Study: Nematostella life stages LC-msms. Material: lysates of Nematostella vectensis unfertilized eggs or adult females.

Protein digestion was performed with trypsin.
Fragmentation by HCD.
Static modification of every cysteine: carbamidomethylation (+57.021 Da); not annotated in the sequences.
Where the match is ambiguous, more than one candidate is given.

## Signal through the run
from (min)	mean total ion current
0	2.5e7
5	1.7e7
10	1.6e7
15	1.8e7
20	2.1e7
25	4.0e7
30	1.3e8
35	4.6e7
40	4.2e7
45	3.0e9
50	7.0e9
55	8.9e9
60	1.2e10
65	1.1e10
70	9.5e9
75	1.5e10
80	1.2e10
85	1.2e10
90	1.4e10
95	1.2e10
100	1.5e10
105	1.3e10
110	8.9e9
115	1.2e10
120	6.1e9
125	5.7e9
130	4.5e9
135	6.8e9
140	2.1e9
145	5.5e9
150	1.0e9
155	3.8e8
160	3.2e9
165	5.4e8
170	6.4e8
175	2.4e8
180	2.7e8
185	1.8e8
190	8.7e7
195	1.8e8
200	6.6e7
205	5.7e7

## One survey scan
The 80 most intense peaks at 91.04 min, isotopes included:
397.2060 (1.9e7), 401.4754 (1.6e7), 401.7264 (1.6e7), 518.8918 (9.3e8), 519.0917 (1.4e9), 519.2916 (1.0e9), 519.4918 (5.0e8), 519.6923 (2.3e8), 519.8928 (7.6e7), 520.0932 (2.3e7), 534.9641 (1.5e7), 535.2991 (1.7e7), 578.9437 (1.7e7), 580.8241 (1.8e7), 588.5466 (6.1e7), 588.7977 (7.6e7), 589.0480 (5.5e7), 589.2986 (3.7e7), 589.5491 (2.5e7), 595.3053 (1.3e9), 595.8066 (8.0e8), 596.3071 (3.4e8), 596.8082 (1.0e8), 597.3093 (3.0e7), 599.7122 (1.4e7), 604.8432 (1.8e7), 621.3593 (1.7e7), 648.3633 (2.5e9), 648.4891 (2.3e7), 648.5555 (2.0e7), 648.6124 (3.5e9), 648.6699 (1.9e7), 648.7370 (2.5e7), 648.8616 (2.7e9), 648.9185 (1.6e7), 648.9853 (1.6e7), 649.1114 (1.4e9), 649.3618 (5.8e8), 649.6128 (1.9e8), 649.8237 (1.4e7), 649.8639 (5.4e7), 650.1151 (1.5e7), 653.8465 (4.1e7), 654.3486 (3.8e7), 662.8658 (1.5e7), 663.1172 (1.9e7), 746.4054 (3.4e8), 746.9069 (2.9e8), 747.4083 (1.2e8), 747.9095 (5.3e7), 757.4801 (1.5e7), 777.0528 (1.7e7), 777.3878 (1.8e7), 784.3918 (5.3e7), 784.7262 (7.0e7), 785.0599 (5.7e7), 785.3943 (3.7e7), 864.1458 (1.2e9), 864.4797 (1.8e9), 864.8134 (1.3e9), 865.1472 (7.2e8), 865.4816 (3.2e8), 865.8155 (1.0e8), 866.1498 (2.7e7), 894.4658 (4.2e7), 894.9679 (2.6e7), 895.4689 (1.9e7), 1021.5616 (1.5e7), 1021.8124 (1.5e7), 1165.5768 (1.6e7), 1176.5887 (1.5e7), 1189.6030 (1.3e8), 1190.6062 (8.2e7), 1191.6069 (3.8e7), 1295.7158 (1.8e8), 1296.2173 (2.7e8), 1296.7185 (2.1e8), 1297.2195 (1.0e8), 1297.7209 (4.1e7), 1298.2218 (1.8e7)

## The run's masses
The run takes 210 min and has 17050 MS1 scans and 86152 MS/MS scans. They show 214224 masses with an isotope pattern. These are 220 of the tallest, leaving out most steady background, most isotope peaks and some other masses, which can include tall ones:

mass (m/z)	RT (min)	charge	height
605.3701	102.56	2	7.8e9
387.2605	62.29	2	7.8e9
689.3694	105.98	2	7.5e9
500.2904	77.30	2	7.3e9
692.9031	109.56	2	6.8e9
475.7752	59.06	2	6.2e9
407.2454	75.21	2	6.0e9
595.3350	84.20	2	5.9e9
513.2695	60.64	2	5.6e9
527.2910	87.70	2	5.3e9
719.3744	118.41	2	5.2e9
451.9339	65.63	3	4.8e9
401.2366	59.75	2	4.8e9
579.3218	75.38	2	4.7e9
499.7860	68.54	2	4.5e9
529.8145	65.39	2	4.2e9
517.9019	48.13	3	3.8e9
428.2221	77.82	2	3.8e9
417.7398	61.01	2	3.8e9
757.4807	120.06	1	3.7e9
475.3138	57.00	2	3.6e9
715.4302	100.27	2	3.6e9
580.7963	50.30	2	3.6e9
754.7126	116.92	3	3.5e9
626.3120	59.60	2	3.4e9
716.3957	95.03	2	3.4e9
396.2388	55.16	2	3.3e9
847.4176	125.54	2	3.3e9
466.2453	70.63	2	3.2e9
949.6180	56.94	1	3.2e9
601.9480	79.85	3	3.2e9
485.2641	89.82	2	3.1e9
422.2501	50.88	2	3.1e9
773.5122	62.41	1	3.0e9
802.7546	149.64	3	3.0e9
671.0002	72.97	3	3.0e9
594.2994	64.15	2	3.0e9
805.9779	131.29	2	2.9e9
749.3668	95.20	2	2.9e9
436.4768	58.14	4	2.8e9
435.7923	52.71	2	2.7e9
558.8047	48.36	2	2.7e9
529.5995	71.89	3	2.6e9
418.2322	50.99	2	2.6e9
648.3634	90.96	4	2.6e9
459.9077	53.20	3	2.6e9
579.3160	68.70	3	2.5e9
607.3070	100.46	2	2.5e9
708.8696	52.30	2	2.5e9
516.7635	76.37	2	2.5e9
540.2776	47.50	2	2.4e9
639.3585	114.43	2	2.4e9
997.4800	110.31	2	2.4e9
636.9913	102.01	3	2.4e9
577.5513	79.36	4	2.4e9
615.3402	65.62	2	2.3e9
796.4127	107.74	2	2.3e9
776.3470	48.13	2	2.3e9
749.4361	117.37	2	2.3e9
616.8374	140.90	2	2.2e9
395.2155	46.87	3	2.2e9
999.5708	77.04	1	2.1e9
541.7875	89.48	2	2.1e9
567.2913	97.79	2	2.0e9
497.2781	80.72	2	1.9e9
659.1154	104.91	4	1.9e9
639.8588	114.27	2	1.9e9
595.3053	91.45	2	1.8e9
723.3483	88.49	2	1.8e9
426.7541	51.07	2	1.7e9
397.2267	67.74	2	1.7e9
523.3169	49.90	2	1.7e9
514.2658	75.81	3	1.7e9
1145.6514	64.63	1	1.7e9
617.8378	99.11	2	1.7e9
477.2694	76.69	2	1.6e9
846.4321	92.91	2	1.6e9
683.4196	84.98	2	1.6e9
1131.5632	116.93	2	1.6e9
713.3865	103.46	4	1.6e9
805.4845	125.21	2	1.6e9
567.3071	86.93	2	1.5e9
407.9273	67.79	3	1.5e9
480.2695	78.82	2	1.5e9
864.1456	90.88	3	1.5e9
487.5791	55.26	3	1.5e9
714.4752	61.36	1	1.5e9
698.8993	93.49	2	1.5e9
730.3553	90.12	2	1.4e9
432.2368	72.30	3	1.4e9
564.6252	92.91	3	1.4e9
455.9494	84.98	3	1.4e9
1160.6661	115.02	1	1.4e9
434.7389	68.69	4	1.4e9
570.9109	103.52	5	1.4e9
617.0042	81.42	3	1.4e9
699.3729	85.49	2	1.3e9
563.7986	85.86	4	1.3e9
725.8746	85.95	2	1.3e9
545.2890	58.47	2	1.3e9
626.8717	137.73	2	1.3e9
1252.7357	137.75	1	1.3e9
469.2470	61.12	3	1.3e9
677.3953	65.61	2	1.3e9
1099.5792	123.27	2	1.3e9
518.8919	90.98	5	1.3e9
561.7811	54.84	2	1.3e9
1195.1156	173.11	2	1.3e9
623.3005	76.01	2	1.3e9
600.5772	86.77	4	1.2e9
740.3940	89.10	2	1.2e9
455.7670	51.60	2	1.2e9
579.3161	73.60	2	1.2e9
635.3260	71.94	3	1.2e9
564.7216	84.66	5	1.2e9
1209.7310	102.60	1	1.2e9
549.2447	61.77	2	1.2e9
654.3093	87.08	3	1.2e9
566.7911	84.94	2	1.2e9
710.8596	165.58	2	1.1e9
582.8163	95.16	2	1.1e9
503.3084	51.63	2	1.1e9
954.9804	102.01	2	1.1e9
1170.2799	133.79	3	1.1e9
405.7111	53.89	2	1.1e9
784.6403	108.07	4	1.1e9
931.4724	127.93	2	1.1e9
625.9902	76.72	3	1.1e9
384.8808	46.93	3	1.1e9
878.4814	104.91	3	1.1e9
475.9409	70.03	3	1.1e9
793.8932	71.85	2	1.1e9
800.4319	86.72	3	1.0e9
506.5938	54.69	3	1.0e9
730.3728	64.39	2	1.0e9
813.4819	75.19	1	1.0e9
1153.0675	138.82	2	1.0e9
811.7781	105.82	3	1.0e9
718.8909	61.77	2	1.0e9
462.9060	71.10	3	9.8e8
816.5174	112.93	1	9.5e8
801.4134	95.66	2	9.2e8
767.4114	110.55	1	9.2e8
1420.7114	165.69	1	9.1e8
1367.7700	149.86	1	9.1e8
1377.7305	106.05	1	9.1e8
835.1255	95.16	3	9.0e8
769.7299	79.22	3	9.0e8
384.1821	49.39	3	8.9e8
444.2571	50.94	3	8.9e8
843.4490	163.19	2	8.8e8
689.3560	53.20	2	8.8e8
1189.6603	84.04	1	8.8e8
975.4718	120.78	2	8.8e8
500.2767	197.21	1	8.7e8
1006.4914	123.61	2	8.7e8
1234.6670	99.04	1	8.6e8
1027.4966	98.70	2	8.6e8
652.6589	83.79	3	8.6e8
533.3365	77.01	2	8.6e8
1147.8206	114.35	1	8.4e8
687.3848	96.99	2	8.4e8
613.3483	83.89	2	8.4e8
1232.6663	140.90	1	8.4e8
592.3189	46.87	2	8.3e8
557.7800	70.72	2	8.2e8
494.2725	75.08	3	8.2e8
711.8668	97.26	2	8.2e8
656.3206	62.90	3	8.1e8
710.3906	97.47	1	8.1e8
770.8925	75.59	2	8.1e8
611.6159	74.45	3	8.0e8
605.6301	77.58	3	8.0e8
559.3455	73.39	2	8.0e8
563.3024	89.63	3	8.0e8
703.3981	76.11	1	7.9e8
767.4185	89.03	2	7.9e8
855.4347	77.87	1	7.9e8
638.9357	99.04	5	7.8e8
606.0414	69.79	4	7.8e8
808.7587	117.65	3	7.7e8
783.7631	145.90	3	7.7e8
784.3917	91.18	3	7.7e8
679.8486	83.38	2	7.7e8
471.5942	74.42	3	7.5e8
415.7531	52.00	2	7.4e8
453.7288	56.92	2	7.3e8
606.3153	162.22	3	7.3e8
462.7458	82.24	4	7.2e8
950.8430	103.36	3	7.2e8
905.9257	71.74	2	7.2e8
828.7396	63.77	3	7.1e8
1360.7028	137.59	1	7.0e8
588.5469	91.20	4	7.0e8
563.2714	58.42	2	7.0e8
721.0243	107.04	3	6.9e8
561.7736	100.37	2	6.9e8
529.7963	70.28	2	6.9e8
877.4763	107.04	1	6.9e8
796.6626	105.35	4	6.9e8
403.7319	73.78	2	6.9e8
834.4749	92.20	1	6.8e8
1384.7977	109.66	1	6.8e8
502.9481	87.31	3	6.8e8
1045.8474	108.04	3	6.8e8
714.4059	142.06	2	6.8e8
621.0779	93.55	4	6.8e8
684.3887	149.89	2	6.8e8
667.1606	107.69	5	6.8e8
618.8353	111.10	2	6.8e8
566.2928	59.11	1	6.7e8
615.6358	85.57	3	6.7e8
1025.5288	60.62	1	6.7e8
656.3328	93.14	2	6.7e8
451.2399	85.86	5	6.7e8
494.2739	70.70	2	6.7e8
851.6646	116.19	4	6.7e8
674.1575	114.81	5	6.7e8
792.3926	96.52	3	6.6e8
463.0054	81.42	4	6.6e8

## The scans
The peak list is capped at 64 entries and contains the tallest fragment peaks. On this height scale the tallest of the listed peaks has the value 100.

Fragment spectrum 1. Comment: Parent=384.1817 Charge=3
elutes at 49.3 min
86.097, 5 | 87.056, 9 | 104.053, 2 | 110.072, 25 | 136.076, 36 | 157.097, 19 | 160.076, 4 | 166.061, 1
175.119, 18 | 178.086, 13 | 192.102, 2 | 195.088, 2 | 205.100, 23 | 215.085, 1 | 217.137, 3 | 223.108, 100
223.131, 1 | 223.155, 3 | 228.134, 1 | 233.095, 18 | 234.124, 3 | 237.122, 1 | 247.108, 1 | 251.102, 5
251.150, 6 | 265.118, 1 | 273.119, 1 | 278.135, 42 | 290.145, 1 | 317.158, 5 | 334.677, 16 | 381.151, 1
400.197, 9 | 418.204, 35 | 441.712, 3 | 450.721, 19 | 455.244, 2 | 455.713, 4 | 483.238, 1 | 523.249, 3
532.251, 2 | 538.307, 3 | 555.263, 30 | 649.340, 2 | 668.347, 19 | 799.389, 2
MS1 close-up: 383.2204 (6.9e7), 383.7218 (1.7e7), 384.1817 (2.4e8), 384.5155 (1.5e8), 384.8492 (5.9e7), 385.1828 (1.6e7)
Ion assignments:
| m/z | ion |
|---|---|
| 86.097 | immonium L/I |
| 104.053 | immonium M |
| 110.072 | immonium H |
| 136.076 | immonium Y |
| 175.119 | y1 |
| 195.088 | HG internal |
| 223.108 | a2 |
| 223.155 | LH-CO internal |
| 233.095 | b2-H2O |
| 237.122 | YT-CO internal |
| 247.108 | YT-H2O internal |
| 251.102 | b2 |
| 251.150 | LH internal |
| 265.118 | YT internal |
| 273.119 | y2-NH3 |
| 278.135 | y5++ |
| 290.145 | y2 |
| 334.677 | y6++ |
| 381.151 | HGAD internal |
| 400.197 | y7++ |
| 418.204 | y4 |
| 441.712 | y8-H2O++ |
| 450.721 | y8++ |
| 483.238 | TMLH internal |
| 523.249 | y9-H2O++ |
| 532.251 | y9++ |
| 555.263 | y5 |
| 668.347 | y6 |
| 799.389 | y7 |
Possible peptides: {"SYTMLHGADR": "high"}

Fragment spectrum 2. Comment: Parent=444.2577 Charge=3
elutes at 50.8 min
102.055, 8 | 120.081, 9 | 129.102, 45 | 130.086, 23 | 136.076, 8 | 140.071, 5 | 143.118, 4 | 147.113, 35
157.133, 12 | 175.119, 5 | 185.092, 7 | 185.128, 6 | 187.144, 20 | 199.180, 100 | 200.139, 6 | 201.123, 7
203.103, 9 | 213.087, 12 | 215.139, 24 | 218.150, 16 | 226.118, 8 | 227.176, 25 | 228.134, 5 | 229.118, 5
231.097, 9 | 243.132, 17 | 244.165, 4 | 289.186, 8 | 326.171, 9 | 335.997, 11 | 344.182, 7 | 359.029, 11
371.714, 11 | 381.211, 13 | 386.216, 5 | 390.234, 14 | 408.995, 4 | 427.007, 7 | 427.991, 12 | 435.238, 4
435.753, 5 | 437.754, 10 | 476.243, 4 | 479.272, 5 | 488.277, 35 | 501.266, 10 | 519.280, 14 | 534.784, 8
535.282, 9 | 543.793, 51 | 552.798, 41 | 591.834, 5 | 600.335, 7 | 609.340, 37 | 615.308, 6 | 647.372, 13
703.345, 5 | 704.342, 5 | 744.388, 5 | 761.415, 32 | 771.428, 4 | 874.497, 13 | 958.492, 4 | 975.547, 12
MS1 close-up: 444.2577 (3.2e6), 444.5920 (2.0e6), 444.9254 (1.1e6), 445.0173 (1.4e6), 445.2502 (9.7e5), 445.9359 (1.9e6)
Ion assignments:
| m/z | ion |
|---|---|
| 102.055 | immonium E |
| 129.102 | y1-H2O |
| 130.086 | y1-NH3 |
| 147.113 | y1 |
| 187.144 | TI-CO internal |
| 199.180 | a2 |
| 200.139 | y2-H2O |
| 201.123 | y2-NH3 |
| 203.103 | ET-CO internal |
| 213.087 | ET-H2O internal |
| 215.139 | TI internal |
| 218.150 | y2 |
| 227.176 | b2 |
| 228.134 | IN internal |
| 231.097 | ET internal |
| 243.132 | LE internal |
| 289.186 | y3 |
| 326.171 | LET-H2O internal |
| 344.182 | LET internal |
| 381.211 | y7++ |
| 390.234 | y4 |
| 437.754 | y8++ |
| 479.272 | y9-H2O++ |
| 488.277 | y9++ |
| 501.266 | y5-H2O |
| 519.280 | y5 |
| 543.793 | y10-H2O++ |
| 552.798 | y10++ |
| 600.335 | y11-H2O++ |
| 609.340 | y11++ |
| 647.372 | y6 |
| 744.388 | y7-NH3 |
| 761.415 | y7 |
| 874.497 | y8 |
| 975.547 | y9 |
Possible peptides: {"LLETINKETAAK": "high"}

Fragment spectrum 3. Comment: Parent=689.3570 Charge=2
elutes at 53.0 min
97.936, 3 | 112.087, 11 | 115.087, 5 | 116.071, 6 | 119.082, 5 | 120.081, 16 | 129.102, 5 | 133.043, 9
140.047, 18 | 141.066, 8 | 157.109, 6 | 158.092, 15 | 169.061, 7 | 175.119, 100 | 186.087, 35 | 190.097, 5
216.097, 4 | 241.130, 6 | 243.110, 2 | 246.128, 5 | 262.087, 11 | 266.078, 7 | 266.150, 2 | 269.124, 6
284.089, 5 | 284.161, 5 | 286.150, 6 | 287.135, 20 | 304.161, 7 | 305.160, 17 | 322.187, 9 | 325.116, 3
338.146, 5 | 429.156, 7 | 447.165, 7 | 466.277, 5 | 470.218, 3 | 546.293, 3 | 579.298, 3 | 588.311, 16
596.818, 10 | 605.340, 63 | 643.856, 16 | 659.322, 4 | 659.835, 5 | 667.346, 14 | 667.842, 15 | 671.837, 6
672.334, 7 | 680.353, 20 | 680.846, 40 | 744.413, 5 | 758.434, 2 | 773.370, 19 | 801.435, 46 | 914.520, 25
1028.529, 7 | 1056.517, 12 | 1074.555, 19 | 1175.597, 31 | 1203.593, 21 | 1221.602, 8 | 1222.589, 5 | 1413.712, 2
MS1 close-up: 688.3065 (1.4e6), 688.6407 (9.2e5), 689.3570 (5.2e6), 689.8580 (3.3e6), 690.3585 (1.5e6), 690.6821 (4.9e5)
Ion assignments:
| m/z | ion |
|---|---|
| 112.087 | immonium R-NH3 |
| 120.081 | immonium F |
| 133.043 | immonium C(cam) |
| 157.109 | y1-H2O |
| 158.092 | a2 |
| 169.061 | b2-NH3 |
| 175.119 | y1 |
| 186.087 | b2 |
| 216.097 | NT internal |
| 262.087 | TC internal |
| 266.150 | PSV-H2O internal |
| 269.124 | b3-H2O |
| 284.161 | PSV internal |
| 287.135 | b3 |
| 305.160 | y2-NH3 |
| 322.187 | y2 |
| 429.156 | b4-H2O |
| 447.165 | b4 |
| 466.277 | y8++ |
| 546.293 | y9++ |
| 588.311 | y5-NH3 |
| 596.818 | y10++ |
| 605.340 | y5 |
| 680.353 | prec-H2O++ |
| 680.846 | prec-NH3++ |
| 744.413 | y6-NH3 |
| 773.370 | b7 |
| 801.435 | y7-NH3 |
| 914.520 | y8-NH3 |
| 1028.529 | a10 |
| 1056.517 | b10 |
| 1074.555 | y9-NH3 |
| 1175.597 | y10-NH3 |
| 1203.593 | b11 |
Possible peptides: {"ANTCLGRPSVFR": "high"}

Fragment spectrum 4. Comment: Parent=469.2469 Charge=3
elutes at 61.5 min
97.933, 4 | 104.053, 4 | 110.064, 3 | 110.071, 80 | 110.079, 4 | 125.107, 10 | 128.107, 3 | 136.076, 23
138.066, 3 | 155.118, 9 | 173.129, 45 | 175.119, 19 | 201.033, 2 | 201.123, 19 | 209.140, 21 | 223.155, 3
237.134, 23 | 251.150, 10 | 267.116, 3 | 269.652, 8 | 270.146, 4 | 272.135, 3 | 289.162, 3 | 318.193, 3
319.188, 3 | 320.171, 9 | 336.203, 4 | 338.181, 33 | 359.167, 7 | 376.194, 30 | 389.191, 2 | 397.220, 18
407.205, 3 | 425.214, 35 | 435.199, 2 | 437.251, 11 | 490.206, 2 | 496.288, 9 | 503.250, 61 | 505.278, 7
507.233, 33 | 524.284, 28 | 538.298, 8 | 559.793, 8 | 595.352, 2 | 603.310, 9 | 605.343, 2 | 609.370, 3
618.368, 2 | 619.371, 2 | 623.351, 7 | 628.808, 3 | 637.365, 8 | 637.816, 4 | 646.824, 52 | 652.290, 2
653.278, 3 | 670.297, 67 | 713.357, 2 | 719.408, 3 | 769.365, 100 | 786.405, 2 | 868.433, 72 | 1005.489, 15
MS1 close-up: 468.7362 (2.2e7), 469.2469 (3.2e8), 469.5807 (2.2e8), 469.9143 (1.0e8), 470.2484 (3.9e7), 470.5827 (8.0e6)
Ion assignments:
| m/z | ion |
|---|---|
| 104.053 | immonium M |
| 110.071 | immonium H |
| 136.076 | immonium Y |
| 173.129 | a2 |
| 175.119 | y1 |
| 201.123 | b2 |
| 209.140 | HV-CO internal |
| 223.155 | LH-CO internal |
| 237.134 | HV internal |
| 251.150 | LH internal |
| 269.652 | b5++ |
| 270.146 | b3-H2O |
| 272.135 | y2-NH3 |
| 289.162 | y2 |
| 319.188 | b6++ |
| 320.171 | SLH-H2O internal |
| 336.203 | HVV internal |
| 338.181 | SLH internal |
| 359.167 | y3-NH3 |
| 376.194 | y3 |
| 425.214 | SSLH internal |
| 437.251 | SLHV internal |
| 490.206 | y4-NH3 |
| 503.250 | y8++ |
| 507.233 | y4 |
| 538.298 | b5 |
| 559.793 | y9++ |
| 603.310 | y10++ |
| 609.370 | a6 |
| 637.365 | b6 |
| 637.816 | y11-H2O++ |
| 646.824 | y11++ |
| 652.290 | y5-H2O |
| 653.278 | y5-NH3 |
| 670.297 | y5 |
| 769.365 | y6 |
| 868.433 | y7 |
| 1005.489 | y8 |
Possible peptides: {"LSSLHVVYMSNR": "medium"}

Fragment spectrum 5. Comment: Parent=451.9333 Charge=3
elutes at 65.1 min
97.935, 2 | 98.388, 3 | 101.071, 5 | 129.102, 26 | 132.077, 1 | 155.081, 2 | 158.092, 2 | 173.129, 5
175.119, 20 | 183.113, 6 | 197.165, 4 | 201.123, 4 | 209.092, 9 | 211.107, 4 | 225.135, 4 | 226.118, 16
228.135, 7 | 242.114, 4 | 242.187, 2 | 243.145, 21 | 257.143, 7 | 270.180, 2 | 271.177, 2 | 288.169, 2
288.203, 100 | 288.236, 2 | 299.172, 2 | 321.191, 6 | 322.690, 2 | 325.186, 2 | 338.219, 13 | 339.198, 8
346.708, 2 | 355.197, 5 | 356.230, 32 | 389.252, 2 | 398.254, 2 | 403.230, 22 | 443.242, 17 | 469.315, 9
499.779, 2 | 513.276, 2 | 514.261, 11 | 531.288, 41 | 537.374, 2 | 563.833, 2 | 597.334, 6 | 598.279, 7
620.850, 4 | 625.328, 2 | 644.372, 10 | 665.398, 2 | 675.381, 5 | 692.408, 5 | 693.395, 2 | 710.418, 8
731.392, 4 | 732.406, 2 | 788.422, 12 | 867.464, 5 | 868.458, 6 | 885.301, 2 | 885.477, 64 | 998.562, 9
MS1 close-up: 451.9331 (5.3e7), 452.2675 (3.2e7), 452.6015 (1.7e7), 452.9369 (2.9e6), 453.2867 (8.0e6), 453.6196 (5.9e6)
Ion assignments:
| m/z | ion |
|---|---|
| 101.071 | immonium Q |
| 155.081 | PG internal |
| 158.092 | y1-NH3 |
| 173.129 | SL-CO internal |
| 175.119 | y1 |
| 183.113 | SL-H2O internal |
| 201.123 | SL internal |
| 211.107 | b2-NH3 |
| 228.135 | b2 |
| 242.114 | PGS internal |
| 242.187 | KL internal |
| 243.145 | NK internal |
| 257.143 | y4-H2O++ |
| 271.177 | y2-NH3 |
| 288.203 | y2 |
| 322.690 | y5++ |
| 338.219 | b3-H2O |
| 339.198 | b3-NH3 |
| 346.708 | b7-H2O++ |
| 355.197 | LPGS internal |
| 356.230 | b3 |
| 403.230 | y3 |
| 443.242 | y8++ |
| 469.315 | b4 |
| 499.779 | y9++ |
| 513.276 | y4-H2O |
| 514.261 | y4-NH3 |
| 531.288 | y4 |
| 563.833 | y10++ |
| 598.279 | PGSLQD internal |
| 620.850 | y11++ |
| 644.372 | y5 |
| 692.408 | b7-H2O |
| 693.395 | b7-NH3 |
| 710.418 | b7 |
| 788.422 | y7 |
| 867.464 | y8-H2O |
| 868.458 | y8-NH3 |
| 885.477 | y8 |
| 998.562 | y9 |
Possible peptides: {"INKLPGSLQDIR": "medium"}

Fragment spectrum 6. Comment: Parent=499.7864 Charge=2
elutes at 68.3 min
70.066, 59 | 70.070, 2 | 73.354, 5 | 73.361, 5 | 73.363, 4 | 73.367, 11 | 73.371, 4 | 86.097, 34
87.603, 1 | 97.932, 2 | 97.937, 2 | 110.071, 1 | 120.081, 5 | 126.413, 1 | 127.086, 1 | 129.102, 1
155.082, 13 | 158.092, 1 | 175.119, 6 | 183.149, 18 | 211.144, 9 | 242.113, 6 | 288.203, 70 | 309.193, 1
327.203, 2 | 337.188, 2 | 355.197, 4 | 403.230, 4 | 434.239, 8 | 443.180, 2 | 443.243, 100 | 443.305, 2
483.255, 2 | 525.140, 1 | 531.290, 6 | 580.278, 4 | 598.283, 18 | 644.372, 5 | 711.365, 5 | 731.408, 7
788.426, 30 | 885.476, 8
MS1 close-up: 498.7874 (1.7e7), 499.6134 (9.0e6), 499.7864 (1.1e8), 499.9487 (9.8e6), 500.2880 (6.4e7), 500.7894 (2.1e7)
Ion assignments:
| m/z | ion |
|---|---|
| 70.066 | immonium P |
| 86.097 | immonium L/I |
| 127.086 | PG-CO internal |
| 155.082 | PG internal |
| 158.092 | y1-NH3 |
| 175.119 | y1 |
| 183.149 | a2 |
| 211.144 | b2 |
| 242.113 | PGS internal |
| 288.203 | y2 |
| 327.203 | a4 |
| 337.188 | b4-H2O |
| 355.197 | b4 |
| 403.230 | y3 |
| 434.239 | y8-H2O++ |
| 443.243 | y8++ |
| 483.255 | PGSLQ internal |
| 531.290 | y4 |
| 598.283 | PGSLQD internal |
| 644.372 | y5 |
| 711.365 | b7 |
| 731.408 | y6 |
| 788.426 | y7 |
| 885.476 | y8 |
Possible peptides: {"LPGSLQDIR": "medium"}

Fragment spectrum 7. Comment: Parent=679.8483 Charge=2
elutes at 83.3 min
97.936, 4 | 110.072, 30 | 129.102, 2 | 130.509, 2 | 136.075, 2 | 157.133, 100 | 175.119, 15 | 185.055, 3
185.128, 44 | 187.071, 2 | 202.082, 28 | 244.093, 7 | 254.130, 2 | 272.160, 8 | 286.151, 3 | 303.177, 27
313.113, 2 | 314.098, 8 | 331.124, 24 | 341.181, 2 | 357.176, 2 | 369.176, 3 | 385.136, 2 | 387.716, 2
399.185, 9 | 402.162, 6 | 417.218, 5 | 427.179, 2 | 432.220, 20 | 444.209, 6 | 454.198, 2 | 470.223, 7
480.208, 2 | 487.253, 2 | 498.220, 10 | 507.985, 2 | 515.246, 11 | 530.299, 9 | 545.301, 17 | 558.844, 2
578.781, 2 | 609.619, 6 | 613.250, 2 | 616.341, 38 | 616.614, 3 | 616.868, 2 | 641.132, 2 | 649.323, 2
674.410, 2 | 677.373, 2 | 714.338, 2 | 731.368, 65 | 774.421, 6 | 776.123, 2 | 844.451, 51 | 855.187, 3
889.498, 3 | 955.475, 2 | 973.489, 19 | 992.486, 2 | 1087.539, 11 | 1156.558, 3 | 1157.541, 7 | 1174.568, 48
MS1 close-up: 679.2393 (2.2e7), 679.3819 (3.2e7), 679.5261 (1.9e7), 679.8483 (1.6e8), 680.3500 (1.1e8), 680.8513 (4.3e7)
Ion assignments:
| m/z | ion |
|---|---|
| 157.133 | a2 |
| 175.119 | y1 |
| 185.128 | b2 |
| 187.071 | DA internal |
| 202.082 | SN internal |
| 244.093 | NE internal |
| 272.160 | b3 |
| 286.151 | y2-NH3 |
| 303.177 | y2 |
| 313.113 | SNE-H2O internal |
| 331.124 | SNE internal |
| 357.176 | NEL internal |
| 369.176 | b4-NH3 |
| 432.220 | y3 |
| 444.209 | ISNE internal |
| 487.253 | y8++ |
| 498.220 | b5-NH3 |
| 515.246 | b5 |
| 545.301 | y4 |
| 578.781 | y10-H2O++ |
| 616.341 | y5 |
| 714.338 | y6-NH3 |
| 731.368 | y6 |
| 844.451 | y7 |
| 955.475 | y8-H2O |
| 973.489 | y8 |
| 1087.539 | y9 |
| 1156.558 | y10-H2O |
| 1157.541 | y10-NH3 |
| 1174.568 | y10 |
Possible peptides: {"AISNELDALEQR": "high"}

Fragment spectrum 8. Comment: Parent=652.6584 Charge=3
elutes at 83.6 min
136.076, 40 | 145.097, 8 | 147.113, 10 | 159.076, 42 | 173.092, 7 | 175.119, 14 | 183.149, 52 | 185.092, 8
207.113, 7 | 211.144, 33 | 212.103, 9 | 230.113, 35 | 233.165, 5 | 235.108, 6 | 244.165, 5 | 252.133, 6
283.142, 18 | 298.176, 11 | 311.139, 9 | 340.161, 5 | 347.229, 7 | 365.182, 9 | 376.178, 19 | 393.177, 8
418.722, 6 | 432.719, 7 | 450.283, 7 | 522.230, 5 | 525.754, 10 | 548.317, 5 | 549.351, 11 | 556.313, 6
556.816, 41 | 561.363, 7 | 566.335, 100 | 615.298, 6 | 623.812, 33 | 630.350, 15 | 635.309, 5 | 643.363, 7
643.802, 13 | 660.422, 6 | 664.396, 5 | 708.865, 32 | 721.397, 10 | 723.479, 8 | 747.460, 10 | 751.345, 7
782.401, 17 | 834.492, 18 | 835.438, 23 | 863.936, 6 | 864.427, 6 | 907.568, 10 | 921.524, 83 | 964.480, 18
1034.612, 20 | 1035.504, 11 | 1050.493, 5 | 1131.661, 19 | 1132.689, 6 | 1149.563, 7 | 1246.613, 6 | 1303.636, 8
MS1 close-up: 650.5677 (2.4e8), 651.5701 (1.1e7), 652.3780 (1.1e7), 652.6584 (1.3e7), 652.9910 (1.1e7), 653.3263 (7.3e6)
Ion assignments:
| m/z | ion |
|---|---|
| 136.076 | immonium Y |
| 159.076 | b2 |
| 175.119 | y1 |
| 212.103 | b3-H2O |
| 230.113 | b3 |
| 283.142 | PNA internal |
| 340.161 | GPNA internal |
| 365.182 | a4 |
| 393.177 | b4 |
| 450.283 | y3 |
| 522.230 | b5-H2O |
| 549.351 | y4 |
| 615.298 | y11-NH3++ |
| 623.812 | y11++ |
| 643.802 | y12-NH3++ |
| 708.865 | y13++ |
| 721.397 | y6 |
| 782.401 | y14++ |
| 835.438 | y7 |
| 863.936 | y15++ |
| 964.480 | y8 |
| 1149.563 | y10 |
| 1246.613 | y11 |
| 1303.636 | y12 |
Possible peptides: {"TGAYFLGPNAENGN[+0.9840]VFKR": "fairly high", "TGAYFLGPNAEN[+0.9840]GNVFKR": "very low"}

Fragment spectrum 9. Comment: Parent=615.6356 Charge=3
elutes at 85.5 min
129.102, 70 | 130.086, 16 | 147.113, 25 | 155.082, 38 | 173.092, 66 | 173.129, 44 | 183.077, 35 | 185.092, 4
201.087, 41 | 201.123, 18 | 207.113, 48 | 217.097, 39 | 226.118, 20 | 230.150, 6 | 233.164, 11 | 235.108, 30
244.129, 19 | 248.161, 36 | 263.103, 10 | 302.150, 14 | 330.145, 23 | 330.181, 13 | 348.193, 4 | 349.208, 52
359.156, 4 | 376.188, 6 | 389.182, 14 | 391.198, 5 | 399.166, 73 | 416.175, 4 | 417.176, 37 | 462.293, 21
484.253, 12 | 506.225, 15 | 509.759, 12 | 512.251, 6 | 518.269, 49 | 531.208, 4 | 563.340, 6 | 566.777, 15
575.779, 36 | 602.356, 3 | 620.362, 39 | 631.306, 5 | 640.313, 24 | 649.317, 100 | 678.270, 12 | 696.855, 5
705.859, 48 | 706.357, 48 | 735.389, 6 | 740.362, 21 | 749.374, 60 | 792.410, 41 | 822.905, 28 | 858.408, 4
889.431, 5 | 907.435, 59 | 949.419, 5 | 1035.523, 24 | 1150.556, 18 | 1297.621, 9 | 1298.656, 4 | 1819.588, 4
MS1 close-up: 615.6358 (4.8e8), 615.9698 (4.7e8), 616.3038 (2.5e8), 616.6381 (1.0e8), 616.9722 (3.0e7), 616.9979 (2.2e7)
Ion assignments:
| m/z | ion |
|---|---|
| 129.102 | y1-H2O |
| 130.086 | y1-NH3 |
| 147.113 | y1 |
| 173.092 | a2 |
| 173.129 | SL-CO internal |
| 183.077 | b2-H2O |
| 201.087 | b2 |
| 201.123 | SL internal |
| 207.113 | FS-CO internal |
| 217.097 | FS-H2O internal |
| 230.150 | y2-H2O |
| 235.108 | FS internal |
| 244.129 | DK internal |
| 248.161 | y2 |
| 263.103 | FD internal |
| 330.145 | b3-H2O |
| 330.181 | FSL-H2O internal |
| 348.193 | FSL internal |
| 349.208 | y3 |
| 359.156 | DKD internal |
| 376.188 | LFD internal |
| 391.198 | FDK internal |
| 416.175 | DKDG internal |
| 417.176 | b4-H2O |
| 462.293 | y4 |
| 506.225 | FDKD internal |
| 509.759 | y10-NH3++ |
| 518.269 | y10++ |
| 563.340 | y5 |
| 566.777 | y11-H2O++ |
| 575.779 | y11++ |
| 602.356 | y6-H2O |
| 620.362 | y6 |
| 640.313 | y12-H2O++ |
| 649.317 | y12++ |
| 696.855 | y13-H2O++ |
| 705.859 | y13++ |
| 706.357 | y13++ isotope |
| 735.389 | y7 |
| 740.362 | y14-H2O++ |
| 749.374 | y14++ |
| 792.410 | y8 |
| 822.905 | y15++ |
| 889.431 | y9-H2O |
| 907.435 | y9 |
| 1035.523 | y10 |
| 1150.556 | y11 |
| 1297.621 | y12 |
Possible peptides: {"EAFSLFDKDGDGTITTK": "high"}

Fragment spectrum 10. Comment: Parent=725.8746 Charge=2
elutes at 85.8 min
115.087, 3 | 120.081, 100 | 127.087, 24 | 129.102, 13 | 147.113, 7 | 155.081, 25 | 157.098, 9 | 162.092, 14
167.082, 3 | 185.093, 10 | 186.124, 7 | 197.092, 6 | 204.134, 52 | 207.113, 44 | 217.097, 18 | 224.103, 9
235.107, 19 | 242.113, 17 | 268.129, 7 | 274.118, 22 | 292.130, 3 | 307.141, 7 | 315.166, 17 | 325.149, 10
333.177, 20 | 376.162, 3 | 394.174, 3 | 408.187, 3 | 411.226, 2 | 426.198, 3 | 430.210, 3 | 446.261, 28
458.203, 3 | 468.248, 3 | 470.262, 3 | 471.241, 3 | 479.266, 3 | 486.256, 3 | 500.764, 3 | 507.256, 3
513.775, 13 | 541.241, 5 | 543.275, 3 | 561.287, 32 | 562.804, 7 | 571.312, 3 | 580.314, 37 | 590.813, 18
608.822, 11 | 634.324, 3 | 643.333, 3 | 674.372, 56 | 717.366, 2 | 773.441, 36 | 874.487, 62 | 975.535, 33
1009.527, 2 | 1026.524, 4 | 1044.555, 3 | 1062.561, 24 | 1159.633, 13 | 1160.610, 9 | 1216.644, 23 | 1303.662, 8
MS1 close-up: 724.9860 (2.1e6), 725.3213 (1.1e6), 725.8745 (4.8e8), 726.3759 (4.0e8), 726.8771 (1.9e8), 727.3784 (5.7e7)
Ion assignments:
| m/z | ion |
|---|---|
| 120.081 | immonium F |
| 127.087 | GP-CO internal |
| 129.102 | y1-H2O |
| 147.113 | y1 |
| 155.081 | GP internal |
| 157.098 | PS-CO internal |
| 167.082 | PS-H2O internal |
| 185.093 | PS internal |
| 186.124 | y2-H2O |
| 204.134 | y2 |
| 207.113 | a2 |
| 217.097 | b2-H2O |
| 224.103 | SGP-H2O internal |
| 235.107 | b2 |
| 242.113 | SGP internal |
| 274.118 | b3-H2O |
| 292.130 | b3 |
| 315.166 | y3-H2O |
| 333.177 | y3 |
| 446.261 | y4 |
| 458.203 | b5-H2O |
| 471.241 | IDLE internal |
| 479.266 | y9-H2O++ |
| 486.256 | PSTTV internal |
| 543.275 | y5-H2O |
| 561.287 | y5 |
| 571.312 | y11-H2O++ |
| 580.314 | y11++ |
| 608.822 | y12++ |
| 643.333 | y13-H2O++ |
| 674.372 | y6 |
| 717.366 | prec-NH3++ |
| 773.441 | y7 |
| 874.487 | y8 |
| 975.535 | y9 |
| 1044.555 | y10-H2O |
| 1062.561 | y10 |
| 1216.644 | y12 |
| 1303.662 | y13 |
Possible peptides: {"FSGPSTTVIDLEGK": "high"}

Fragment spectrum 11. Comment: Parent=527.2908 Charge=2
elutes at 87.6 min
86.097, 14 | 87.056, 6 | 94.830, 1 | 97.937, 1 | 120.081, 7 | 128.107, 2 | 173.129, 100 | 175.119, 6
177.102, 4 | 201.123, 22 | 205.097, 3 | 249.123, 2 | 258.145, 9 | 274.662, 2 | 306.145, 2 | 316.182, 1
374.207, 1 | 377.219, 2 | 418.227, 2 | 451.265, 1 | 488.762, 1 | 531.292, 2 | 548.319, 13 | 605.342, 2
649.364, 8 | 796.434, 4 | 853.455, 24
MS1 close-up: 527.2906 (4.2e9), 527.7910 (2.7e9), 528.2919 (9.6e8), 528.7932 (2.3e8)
Ion assignments:
| m/z | ion |
|---|---|
| 86.097 | immonium L/I |
| 120.081 | immonium F |
| 173.129 | a2 |
| 175.119 | y1 |
| 177.102 | GF-CO internal |
| 201.123 | b2 |
| 205.097 | GF internal |
| 249.123 | FT internal |
| 258.145 | b3 |
| 274.662 | y4++ |
| 306.145 | GFT internal |
| 316.182 | y5-H2O++ |
| 374.207 | PYL internal |
| 418.227 | y7-H2O++ |
| 451.265 | y3 |
| 531.292 | y4-NH3 |
| 548.319 | y4 |
| 649.364 | y5 |
| 796.434 | y6 |
| 853.455 | y7 |
Possible peptides: {"SLGFTPYLR": "high"}

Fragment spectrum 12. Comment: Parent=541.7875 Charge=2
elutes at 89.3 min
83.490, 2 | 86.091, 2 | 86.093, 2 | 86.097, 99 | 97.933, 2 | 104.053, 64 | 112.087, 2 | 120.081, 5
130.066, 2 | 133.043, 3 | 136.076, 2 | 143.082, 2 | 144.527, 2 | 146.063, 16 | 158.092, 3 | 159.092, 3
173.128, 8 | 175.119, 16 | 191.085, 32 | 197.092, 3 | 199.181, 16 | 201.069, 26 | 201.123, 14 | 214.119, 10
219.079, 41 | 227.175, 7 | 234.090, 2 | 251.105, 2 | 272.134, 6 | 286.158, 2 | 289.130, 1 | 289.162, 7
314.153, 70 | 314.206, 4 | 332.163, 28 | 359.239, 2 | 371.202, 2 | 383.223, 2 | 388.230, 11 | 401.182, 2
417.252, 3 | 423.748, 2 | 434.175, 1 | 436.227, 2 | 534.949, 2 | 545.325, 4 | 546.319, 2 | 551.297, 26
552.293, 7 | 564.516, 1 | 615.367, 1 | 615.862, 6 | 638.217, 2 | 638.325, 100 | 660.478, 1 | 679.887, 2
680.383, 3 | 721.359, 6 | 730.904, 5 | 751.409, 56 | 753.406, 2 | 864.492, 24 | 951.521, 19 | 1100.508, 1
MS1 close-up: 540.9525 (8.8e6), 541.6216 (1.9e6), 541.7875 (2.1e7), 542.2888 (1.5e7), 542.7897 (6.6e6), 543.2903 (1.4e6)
Ion assignments:
| m/z | ion |
|---|---|
| 86.097 | immonium L/I |
| 104.053 | immonium M |
| 112.087 | immonium R-NH3 |
| 136.076 | immonium Y |
| 158.092 | y1-NH3 |
| 173.128 | SL-CO internal |
| 175.119 | y1 |
| 191.085 | a2 |
| 199.181 | LL-CO internal |
| 201.069 | b2-H2O |
| 201.123 | SL internal |
| 214.119 | VN internal |
| 219.079 | b2 |
| 227.175 | LL internal |
| 251.105 | SY internal |
| 272.134 | y2-NH3 |
| 289.162 | y2 |
| 314.153 | b3-H2O |
| 314.206 | SLL internal |
| 332.163 | b3 |
| 371.202 | y3-NH3 |
| 388.230 | y3 |
| 423.748 | y7-H2O++ |
| 551.297 | y4 |
| 638.325 | y5 |
| 751.409 | y6 |
| 864.492 | y7 |
| 951.521 | y8 |
Possible peptides: {"MSLLSYVNR": "high"}

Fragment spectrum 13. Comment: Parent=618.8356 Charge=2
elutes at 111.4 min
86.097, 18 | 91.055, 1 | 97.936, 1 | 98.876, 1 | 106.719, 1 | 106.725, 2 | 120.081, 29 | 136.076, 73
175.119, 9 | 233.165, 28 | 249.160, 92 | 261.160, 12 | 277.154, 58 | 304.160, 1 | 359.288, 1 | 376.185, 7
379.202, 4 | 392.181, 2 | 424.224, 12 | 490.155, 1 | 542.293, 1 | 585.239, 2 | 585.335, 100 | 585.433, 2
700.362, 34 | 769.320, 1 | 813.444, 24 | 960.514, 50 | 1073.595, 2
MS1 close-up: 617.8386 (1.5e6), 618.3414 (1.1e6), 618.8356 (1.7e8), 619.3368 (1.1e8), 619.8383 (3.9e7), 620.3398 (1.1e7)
Ion assignments:
| m/z | ion |
|---|---|
| 86.097 | immonium L/I |
| 120.081 | immonium F |
| 136.076 | immonium Y |
| 175.119 | y1 |
| 233.165 | LF-CO internal |
| 249.160 | a2 |
| 261.160 | LF internal |
| 277.154 | b2 |
| 304.160 | y2 |
| 376.185 | FID internal |
| 424.224 | b3 |
| 585.335 | y5 |
| 700.362 | y6 |
| 813.444 | y7 |
| 960.514 | y8 |
| 1073.595 | y9 |
Possible peptides: {"YLFIDPLAER": "high"}

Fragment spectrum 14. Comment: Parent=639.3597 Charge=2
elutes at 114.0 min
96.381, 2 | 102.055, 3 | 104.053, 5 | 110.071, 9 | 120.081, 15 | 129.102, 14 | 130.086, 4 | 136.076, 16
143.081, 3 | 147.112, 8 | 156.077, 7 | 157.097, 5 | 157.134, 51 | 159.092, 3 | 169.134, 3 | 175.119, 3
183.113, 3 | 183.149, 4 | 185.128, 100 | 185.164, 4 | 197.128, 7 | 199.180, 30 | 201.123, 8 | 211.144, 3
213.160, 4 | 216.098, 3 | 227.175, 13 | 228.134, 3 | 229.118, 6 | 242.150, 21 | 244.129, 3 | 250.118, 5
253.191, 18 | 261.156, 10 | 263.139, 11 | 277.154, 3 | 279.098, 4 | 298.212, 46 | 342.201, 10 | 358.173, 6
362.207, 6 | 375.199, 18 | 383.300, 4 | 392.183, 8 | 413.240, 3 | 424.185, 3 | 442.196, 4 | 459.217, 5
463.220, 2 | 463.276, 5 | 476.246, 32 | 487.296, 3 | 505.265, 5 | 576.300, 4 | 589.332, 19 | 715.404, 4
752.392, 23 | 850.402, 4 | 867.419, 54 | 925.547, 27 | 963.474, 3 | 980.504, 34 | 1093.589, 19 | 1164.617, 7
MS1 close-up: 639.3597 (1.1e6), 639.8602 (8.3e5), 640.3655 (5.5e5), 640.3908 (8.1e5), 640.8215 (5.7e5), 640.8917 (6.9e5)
Ion assignments:
| m/z | ion |
|---|---|
| 102.055 | immonium E |
| 136.076 | immonium Y |
| 157.134 | a2 |
| 175.119 | y1 |
| 185.128 | b2 |
| 298.212 | b3 |
| 342.201 | LDL internal |
| 413.240 | b4 |
| 752.392 | y6 |
| 963.474 | y8-NH3 |
| 980.504 | y8 |
| 1093.589 | y9 |
| 1164.617 | y10 |
Possible peptides: {"LALDLEIATYR": "fairly high", "LALDIEIATYR": "very low"}

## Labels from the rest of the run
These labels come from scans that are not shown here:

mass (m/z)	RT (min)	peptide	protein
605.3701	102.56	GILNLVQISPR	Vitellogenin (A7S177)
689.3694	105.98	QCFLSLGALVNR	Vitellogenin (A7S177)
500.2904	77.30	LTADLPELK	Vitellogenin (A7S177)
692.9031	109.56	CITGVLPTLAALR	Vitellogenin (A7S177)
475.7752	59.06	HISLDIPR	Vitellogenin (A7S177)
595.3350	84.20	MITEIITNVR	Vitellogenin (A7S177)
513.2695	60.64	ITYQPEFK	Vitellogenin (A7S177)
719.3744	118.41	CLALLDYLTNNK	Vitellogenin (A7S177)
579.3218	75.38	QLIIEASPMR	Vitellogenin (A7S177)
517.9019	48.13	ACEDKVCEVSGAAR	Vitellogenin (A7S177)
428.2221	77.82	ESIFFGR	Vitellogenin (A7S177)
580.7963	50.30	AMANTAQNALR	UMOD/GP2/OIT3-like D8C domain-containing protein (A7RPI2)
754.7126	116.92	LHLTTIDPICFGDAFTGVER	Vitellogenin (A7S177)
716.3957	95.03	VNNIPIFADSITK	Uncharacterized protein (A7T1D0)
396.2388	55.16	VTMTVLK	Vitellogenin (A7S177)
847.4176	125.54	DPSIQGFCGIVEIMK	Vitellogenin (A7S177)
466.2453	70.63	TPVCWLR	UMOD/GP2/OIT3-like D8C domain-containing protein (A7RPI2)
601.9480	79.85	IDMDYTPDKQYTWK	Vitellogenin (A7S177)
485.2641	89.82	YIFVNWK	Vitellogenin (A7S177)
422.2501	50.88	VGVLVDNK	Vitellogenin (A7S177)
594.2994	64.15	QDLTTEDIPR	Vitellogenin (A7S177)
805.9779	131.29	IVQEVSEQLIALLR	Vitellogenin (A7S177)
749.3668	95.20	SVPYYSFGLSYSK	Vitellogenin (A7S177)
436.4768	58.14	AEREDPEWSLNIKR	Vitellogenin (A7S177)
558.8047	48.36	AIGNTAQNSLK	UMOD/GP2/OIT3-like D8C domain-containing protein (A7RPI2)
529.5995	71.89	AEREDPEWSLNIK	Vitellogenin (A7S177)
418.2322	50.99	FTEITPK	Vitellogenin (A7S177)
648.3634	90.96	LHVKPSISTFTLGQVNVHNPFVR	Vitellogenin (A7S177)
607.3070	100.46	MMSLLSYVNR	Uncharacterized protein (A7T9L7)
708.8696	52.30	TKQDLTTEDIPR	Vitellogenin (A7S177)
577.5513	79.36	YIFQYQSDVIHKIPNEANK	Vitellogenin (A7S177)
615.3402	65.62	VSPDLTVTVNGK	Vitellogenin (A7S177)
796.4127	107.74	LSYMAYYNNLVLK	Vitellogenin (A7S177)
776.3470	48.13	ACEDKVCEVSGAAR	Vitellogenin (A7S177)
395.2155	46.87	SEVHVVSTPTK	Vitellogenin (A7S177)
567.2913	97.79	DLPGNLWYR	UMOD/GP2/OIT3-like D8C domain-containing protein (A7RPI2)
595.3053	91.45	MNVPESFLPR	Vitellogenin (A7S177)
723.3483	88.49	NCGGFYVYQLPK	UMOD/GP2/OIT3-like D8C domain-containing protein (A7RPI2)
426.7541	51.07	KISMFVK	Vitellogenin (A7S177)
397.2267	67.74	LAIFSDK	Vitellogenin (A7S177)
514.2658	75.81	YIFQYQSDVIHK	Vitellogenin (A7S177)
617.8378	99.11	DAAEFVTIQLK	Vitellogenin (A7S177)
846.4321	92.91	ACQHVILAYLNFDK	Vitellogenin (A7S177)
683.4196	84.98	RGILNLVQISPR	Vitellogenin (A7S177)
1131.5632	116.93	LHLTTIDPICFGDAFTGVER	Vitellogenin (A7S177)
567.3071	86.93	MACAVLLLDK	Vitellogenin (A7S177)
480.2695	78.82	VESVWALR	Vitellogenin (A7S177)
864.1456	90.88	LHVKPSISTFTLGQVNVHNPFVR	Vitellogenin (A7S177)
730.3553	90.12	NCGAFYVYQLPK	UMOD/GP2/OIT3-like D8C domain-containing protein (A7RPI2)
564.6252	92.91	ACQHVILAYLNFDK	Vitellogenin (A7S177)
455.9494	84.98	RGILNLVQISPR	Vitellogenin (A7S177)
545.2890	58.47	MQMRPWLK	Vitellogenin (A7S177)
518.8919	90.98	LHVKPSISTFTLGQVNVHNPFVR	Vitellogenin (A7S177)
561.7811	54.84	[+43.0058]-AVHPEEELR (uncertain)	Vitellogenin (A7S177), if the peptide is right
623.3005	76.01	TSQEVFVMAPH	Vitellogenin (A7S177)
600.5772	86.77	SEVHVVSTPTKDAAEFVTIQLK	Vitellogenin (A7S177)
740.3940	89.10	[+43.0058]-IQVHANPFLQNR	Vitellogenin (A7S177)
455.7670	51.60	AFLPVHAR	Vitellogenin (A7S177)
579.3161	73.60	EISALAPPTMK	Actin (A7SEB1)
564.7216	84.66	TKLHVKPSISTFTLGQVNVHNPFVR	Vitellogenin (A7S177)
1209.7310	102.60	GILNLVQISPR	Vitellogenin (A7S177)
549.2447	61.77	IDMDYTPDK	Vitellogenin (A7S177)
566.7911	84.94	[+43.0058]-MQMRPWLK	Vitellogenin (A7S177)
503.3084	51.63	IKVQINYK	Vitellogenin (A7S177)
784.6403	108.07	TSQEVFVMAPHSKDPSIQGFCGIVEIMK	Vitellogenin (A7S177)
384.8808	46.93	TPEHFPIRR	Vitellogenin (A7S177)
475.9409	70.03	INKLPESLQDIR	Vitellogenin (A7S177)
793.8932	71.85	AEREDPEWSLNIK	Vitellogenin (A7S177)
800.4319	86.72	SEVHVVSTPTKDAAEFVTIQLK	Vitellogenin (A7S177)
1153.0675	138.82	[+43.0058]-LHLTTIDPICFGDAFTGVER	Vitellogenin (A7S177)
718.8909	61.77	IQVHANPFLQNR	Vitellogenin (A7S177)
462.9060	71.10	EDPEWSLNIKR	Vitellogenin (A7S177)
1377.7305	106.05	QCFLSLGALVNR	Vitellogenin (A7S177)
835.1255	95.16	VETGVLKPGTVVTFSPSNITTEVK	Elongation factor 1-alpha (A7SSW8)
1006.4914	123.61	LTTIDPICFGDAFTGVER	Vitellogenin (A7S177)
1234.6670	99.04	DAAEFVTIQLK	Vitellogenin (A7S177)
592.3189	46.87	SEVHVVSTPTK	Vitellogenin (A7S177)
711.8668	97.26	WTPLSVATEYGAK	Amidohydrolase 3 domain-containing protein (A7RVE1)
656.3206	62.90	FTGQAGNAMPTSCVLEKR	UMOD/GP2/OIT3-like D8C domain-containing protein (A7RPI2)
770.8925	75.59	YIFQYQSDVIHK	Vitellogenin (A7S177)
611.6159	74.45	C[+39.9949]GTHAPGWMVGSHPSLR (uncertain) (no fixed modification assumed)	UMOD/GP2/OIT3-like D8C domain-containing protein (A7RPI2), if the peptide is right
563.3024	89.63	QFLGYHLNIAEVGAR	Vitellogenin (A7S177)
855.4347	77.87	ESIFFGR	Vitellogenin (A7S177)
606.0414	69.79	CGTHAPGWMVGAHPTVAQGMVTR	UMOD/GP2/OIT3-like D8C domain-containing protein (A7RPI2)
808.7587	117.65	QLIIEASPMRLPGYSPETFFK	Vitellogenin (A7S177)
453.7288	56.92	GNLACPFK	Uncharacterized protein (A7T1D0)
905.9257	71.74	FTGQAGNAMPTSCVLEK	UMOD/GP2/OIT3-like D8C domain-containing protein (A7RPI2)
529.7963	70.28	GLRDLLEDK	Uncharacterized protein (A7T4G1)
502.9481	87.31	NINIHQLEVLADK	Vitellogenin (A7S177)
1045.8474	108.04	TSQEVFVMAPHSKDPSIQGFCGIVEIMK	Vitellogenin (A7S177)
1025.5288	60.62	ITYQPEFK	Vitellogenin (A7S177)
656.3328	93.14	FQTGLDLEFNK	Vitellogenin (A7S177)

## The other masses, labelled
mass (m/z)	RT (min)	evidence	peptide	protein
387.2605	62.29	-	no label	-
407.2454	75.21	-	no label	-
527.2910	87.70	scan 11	SLGFTPYLR	Vitellogenin (A7S177)
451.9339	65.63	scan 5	INKLPGSLQDIR (uncertain)	-
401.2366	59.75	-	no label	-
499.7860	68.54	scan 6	LPGSLQDIR (uncertain)	-
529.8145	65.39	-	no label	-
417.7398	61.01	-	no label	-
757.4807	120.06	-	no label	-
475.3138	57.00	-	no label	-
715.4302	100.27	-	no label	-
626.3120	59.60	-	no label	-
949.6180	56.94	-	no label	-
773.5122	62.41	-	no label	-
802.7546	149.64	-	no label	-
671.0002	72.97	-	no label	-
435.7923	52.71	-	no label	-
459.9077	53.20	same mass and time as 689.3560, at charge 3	ANTCLGRPSVFR	SUEL-type lectin domain-containing protein (A7SB49)
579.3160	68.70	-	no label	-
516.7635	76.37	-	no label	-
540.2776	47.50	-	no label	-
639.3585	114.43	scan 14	LALDLEIATYR	KRT1 of Homo sapiens (or a close relative), a contaminant
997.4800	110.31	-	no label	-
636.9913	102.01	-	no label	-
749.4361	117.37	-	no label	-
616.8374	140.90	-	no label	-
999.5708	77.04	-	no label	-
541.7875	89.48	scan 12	MSLLSYVNR	Uncharacterized protein (A7T9L7)
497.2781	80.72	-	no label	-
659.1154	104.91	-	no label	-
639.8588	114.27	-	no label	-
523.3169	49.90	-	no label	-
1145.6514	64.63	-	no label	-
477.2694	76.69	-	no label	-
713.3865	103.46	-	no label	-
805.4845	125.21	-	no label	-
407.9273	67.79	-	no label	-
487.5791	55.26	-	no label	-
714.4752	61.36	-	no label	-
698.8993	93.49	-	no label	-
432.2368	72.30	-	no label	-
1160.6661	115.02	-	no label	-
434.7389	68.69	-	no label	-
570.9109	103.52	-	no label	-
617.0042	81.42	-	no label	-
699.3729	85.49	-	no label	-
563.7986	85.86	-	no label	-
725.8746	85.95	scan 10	FSGPSTTVIDLEGK	Amidohydrolase 3 domain-containing protein (A7RVE1)
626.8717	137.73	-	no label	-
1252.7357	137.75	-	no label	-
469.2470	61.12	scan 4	LSSLHVVYMSNR (uncertain)	-
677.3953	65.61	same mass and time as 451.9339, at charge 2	INKLPGSLQDIR (uncertain)	-
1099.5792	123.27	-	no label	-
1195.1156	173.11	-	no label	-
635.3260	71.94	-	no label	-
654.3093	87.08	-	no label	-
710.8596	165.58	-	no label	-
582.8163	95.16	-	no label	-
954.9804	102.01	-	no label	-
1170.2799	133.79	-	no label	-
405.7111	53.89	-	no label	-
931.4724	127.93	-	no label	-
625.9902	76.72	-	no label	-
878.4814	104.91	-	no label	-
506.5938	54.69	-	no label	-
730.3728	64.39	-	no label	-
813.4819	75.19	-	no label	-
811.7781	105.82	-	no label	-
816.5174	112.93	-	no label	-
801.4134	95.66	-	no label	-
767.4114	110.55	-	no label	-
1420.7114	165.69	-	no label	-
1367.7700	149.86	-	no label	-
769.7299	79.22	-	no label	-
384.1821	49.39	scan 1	SYTMLHGADR	UMOD/GP2/OIT3-like D8C domain-containing protein (A7RPI2)
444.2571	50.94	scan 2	LLETINKETAAK	Uncharacterized protein (A7T1D0)
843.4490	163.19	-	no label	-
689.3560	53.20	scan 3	ANTCLGRPSVFR	SUEL-type lectin domain-containing protein (A7SB49)
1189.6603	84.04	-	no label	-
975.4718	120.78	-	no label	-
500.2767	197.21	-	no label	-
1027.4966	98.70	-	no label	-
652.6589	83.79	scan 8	TGAYFLGPNAENGN[+0.9840]VFKR (site uncertain)	Uncharacterized protein (A7S7J3)
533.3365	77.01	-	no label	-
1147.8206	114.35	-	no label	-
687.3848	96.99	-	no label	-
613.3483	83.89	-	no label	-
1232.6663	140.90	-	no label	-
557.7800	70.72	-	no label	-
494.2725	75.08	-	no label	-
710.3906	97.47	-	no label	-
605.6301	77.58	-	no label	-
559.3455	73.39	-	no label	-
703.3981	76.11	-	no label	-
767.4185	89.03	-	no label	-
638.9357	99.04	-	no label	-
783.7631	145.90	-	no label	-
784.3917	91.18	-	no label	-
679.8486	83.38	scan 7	AISNELDALEQR	phosphoenolpyruvate carboxykinase (GTP) (A7S417)
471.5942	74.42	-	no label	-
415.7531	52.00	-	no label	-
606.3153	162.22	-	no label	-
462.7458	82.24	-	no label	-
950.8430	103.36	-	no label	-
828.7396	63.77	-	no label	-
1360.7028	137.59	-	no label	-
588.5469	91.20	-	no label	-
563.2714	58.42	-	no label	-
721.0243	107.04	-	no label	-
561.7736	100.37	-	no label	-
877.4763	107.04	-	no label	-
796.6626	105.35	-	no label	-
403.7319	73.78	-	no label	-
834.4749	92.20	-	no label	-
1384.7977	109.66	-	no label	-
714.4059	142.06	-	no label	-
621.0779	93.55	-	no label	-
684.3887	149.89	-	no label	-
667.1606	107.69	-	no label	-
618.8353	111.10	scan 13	YLFIDPLAER	Uncharacterized protein (A7S5T2)
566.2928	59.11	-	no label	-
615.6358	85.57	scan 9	EAFSLFDKDGDGTITTK	EF-hand domain-containing protein (A7RPI8)
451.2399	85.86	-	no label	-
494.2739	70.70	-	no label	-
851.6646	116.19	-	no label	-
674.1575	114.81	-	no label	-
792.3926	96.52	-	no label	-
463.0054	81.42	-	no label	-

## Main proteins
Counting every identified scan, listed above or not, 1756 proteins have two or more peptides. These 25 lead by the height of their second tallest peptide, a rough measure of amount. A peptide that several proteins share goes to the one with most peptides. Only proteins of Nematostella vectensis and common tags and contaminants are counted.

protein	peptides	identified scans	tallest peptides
Vitellogenin (NEMVEDRAFT_v1g205229, A7S177)	340	2466	7.8e9 7.5e9 7.3e9
UMOD/GP2/OIT3-like D8C domain-containing protein (NEMVEDRAFT_v1g200164, A7RPI2)	81	219	3.6e9 3.2e9 2.7e9
Uncharacterized protein (NEMVEDRAFT_v1g224212, A7T9L7)	7	17	2.5e9 2.1e9 5.9e7
Actin (NEMVEDRAFT_v1g169611, A7SEB1)	50	186	2.1e9 1.9e9 1.9e9
Uncharacterized protein (NEMVEDRAFT_v1g248489, A7T1D0)	14	32	3.4e9 8.9e8 7.3e8
SUEL-type lectin domain-containing protein (NEMVEDRAFT_v1g111951, A7SB49)	14	88	2.6e9 8.8e8 5.8e8
Amidohydrolase 3 domain-containing protein (NEMVEDRAFT_v1g202708, A7RVE1)	53	150	1.3e9 8.2e8 6.4e8
Uncharacterized protein (NEMVEDRAFT_v1g243058, A7S5T2)	46	185	1.2e9 6.8e8 6.6e8
Elongation factor 1-alpha (NEMVEDRAFT_v1g247215, A7SSW8)	29	64	9.0e8 6.3e8 3.9e8
Uncharacterized protein (NEMVEDRAFT_v1g60452, A7T4G1)	43	98	6.9e8 6.2e8 6.1e8
Uncharacterized protein (NEMVEDRAFT_v1g248130, A7SYQ0)	17	36	1.3e9 6.2e8 4.8e8
Tubulin beta chain (NEMVEDRAFT_v1g167737, A7S8I3)	37	80	5.7e8 5.3e8 4.2e8
Uncharacterized protein (NEMVEDRAFT_v1g208016, A7S7J3)	13	24	8.6e8 5.2e8 1.6e8
Peptidyl-prolyl cis-trans isomerase (NEMVEDRAFT_v1g237586, A7SXN2)	10	22	5.7e8 5.2e8 3.6e8
Trypsin (P00761, Sus scrofa), a common contaminant	11	24	6.2e8 4.7e8 9.6e7
Tubulin alpha chain (NEMVEDRAFT_v1g244590, A7SDY3)	46	88	6.3e8 4.5e8 3.3e8
Ferritin (NEMVEDRAFT_v1g208427, A7S8I5)	15	27	4.8e8 4.5e8 1.0e8
3-keto-disaccharide hydrolase domain-containing protein (NEMVEDRAFT_v1g246689, A7SQ30)	30	65	4.2e8 3.5e8 3.0e8
Uncharacterized protein (NEMVEDRAFT_v1g247592, A7SV43)	79	148	3.4e8 3.3e8 3.3e8
thioredoxin-dependent peroxiredoxin (NEMVEDRAFT_v1g198315, A7RK73)	15	28	4.3e8 3.2e8 1.8e8
Peptidoglycan binding-like domain-containing protein (NEMVEDRAFT_v1g214361, A7SM14)	4	12	3.2e8 3.0e8 8.3e7
PurE domain-containing protein (NEMVEDRAFT_v1g142804, A7T273)	31	58	4.0e8 2.8e8 2.7e8
phosphoenolpyruvate carboxykinase (GTP) (NEMVEDRAFT_v1g166171, A7S417)	59	94	7.7e8 2.7e8 2.2e8
Histidine kinase/HSP90-like ATPase domain-containing protein (NEMVEDRAFT_v1g181671, A7RT97)	51	76	4.2e8 2.6e8 1.9e8
Lipoxygenase domain-containing protein (NEMVEDRAFT_v1g202723, A7RVF3)	28	54	6.7e8 2.4e8 1.6e8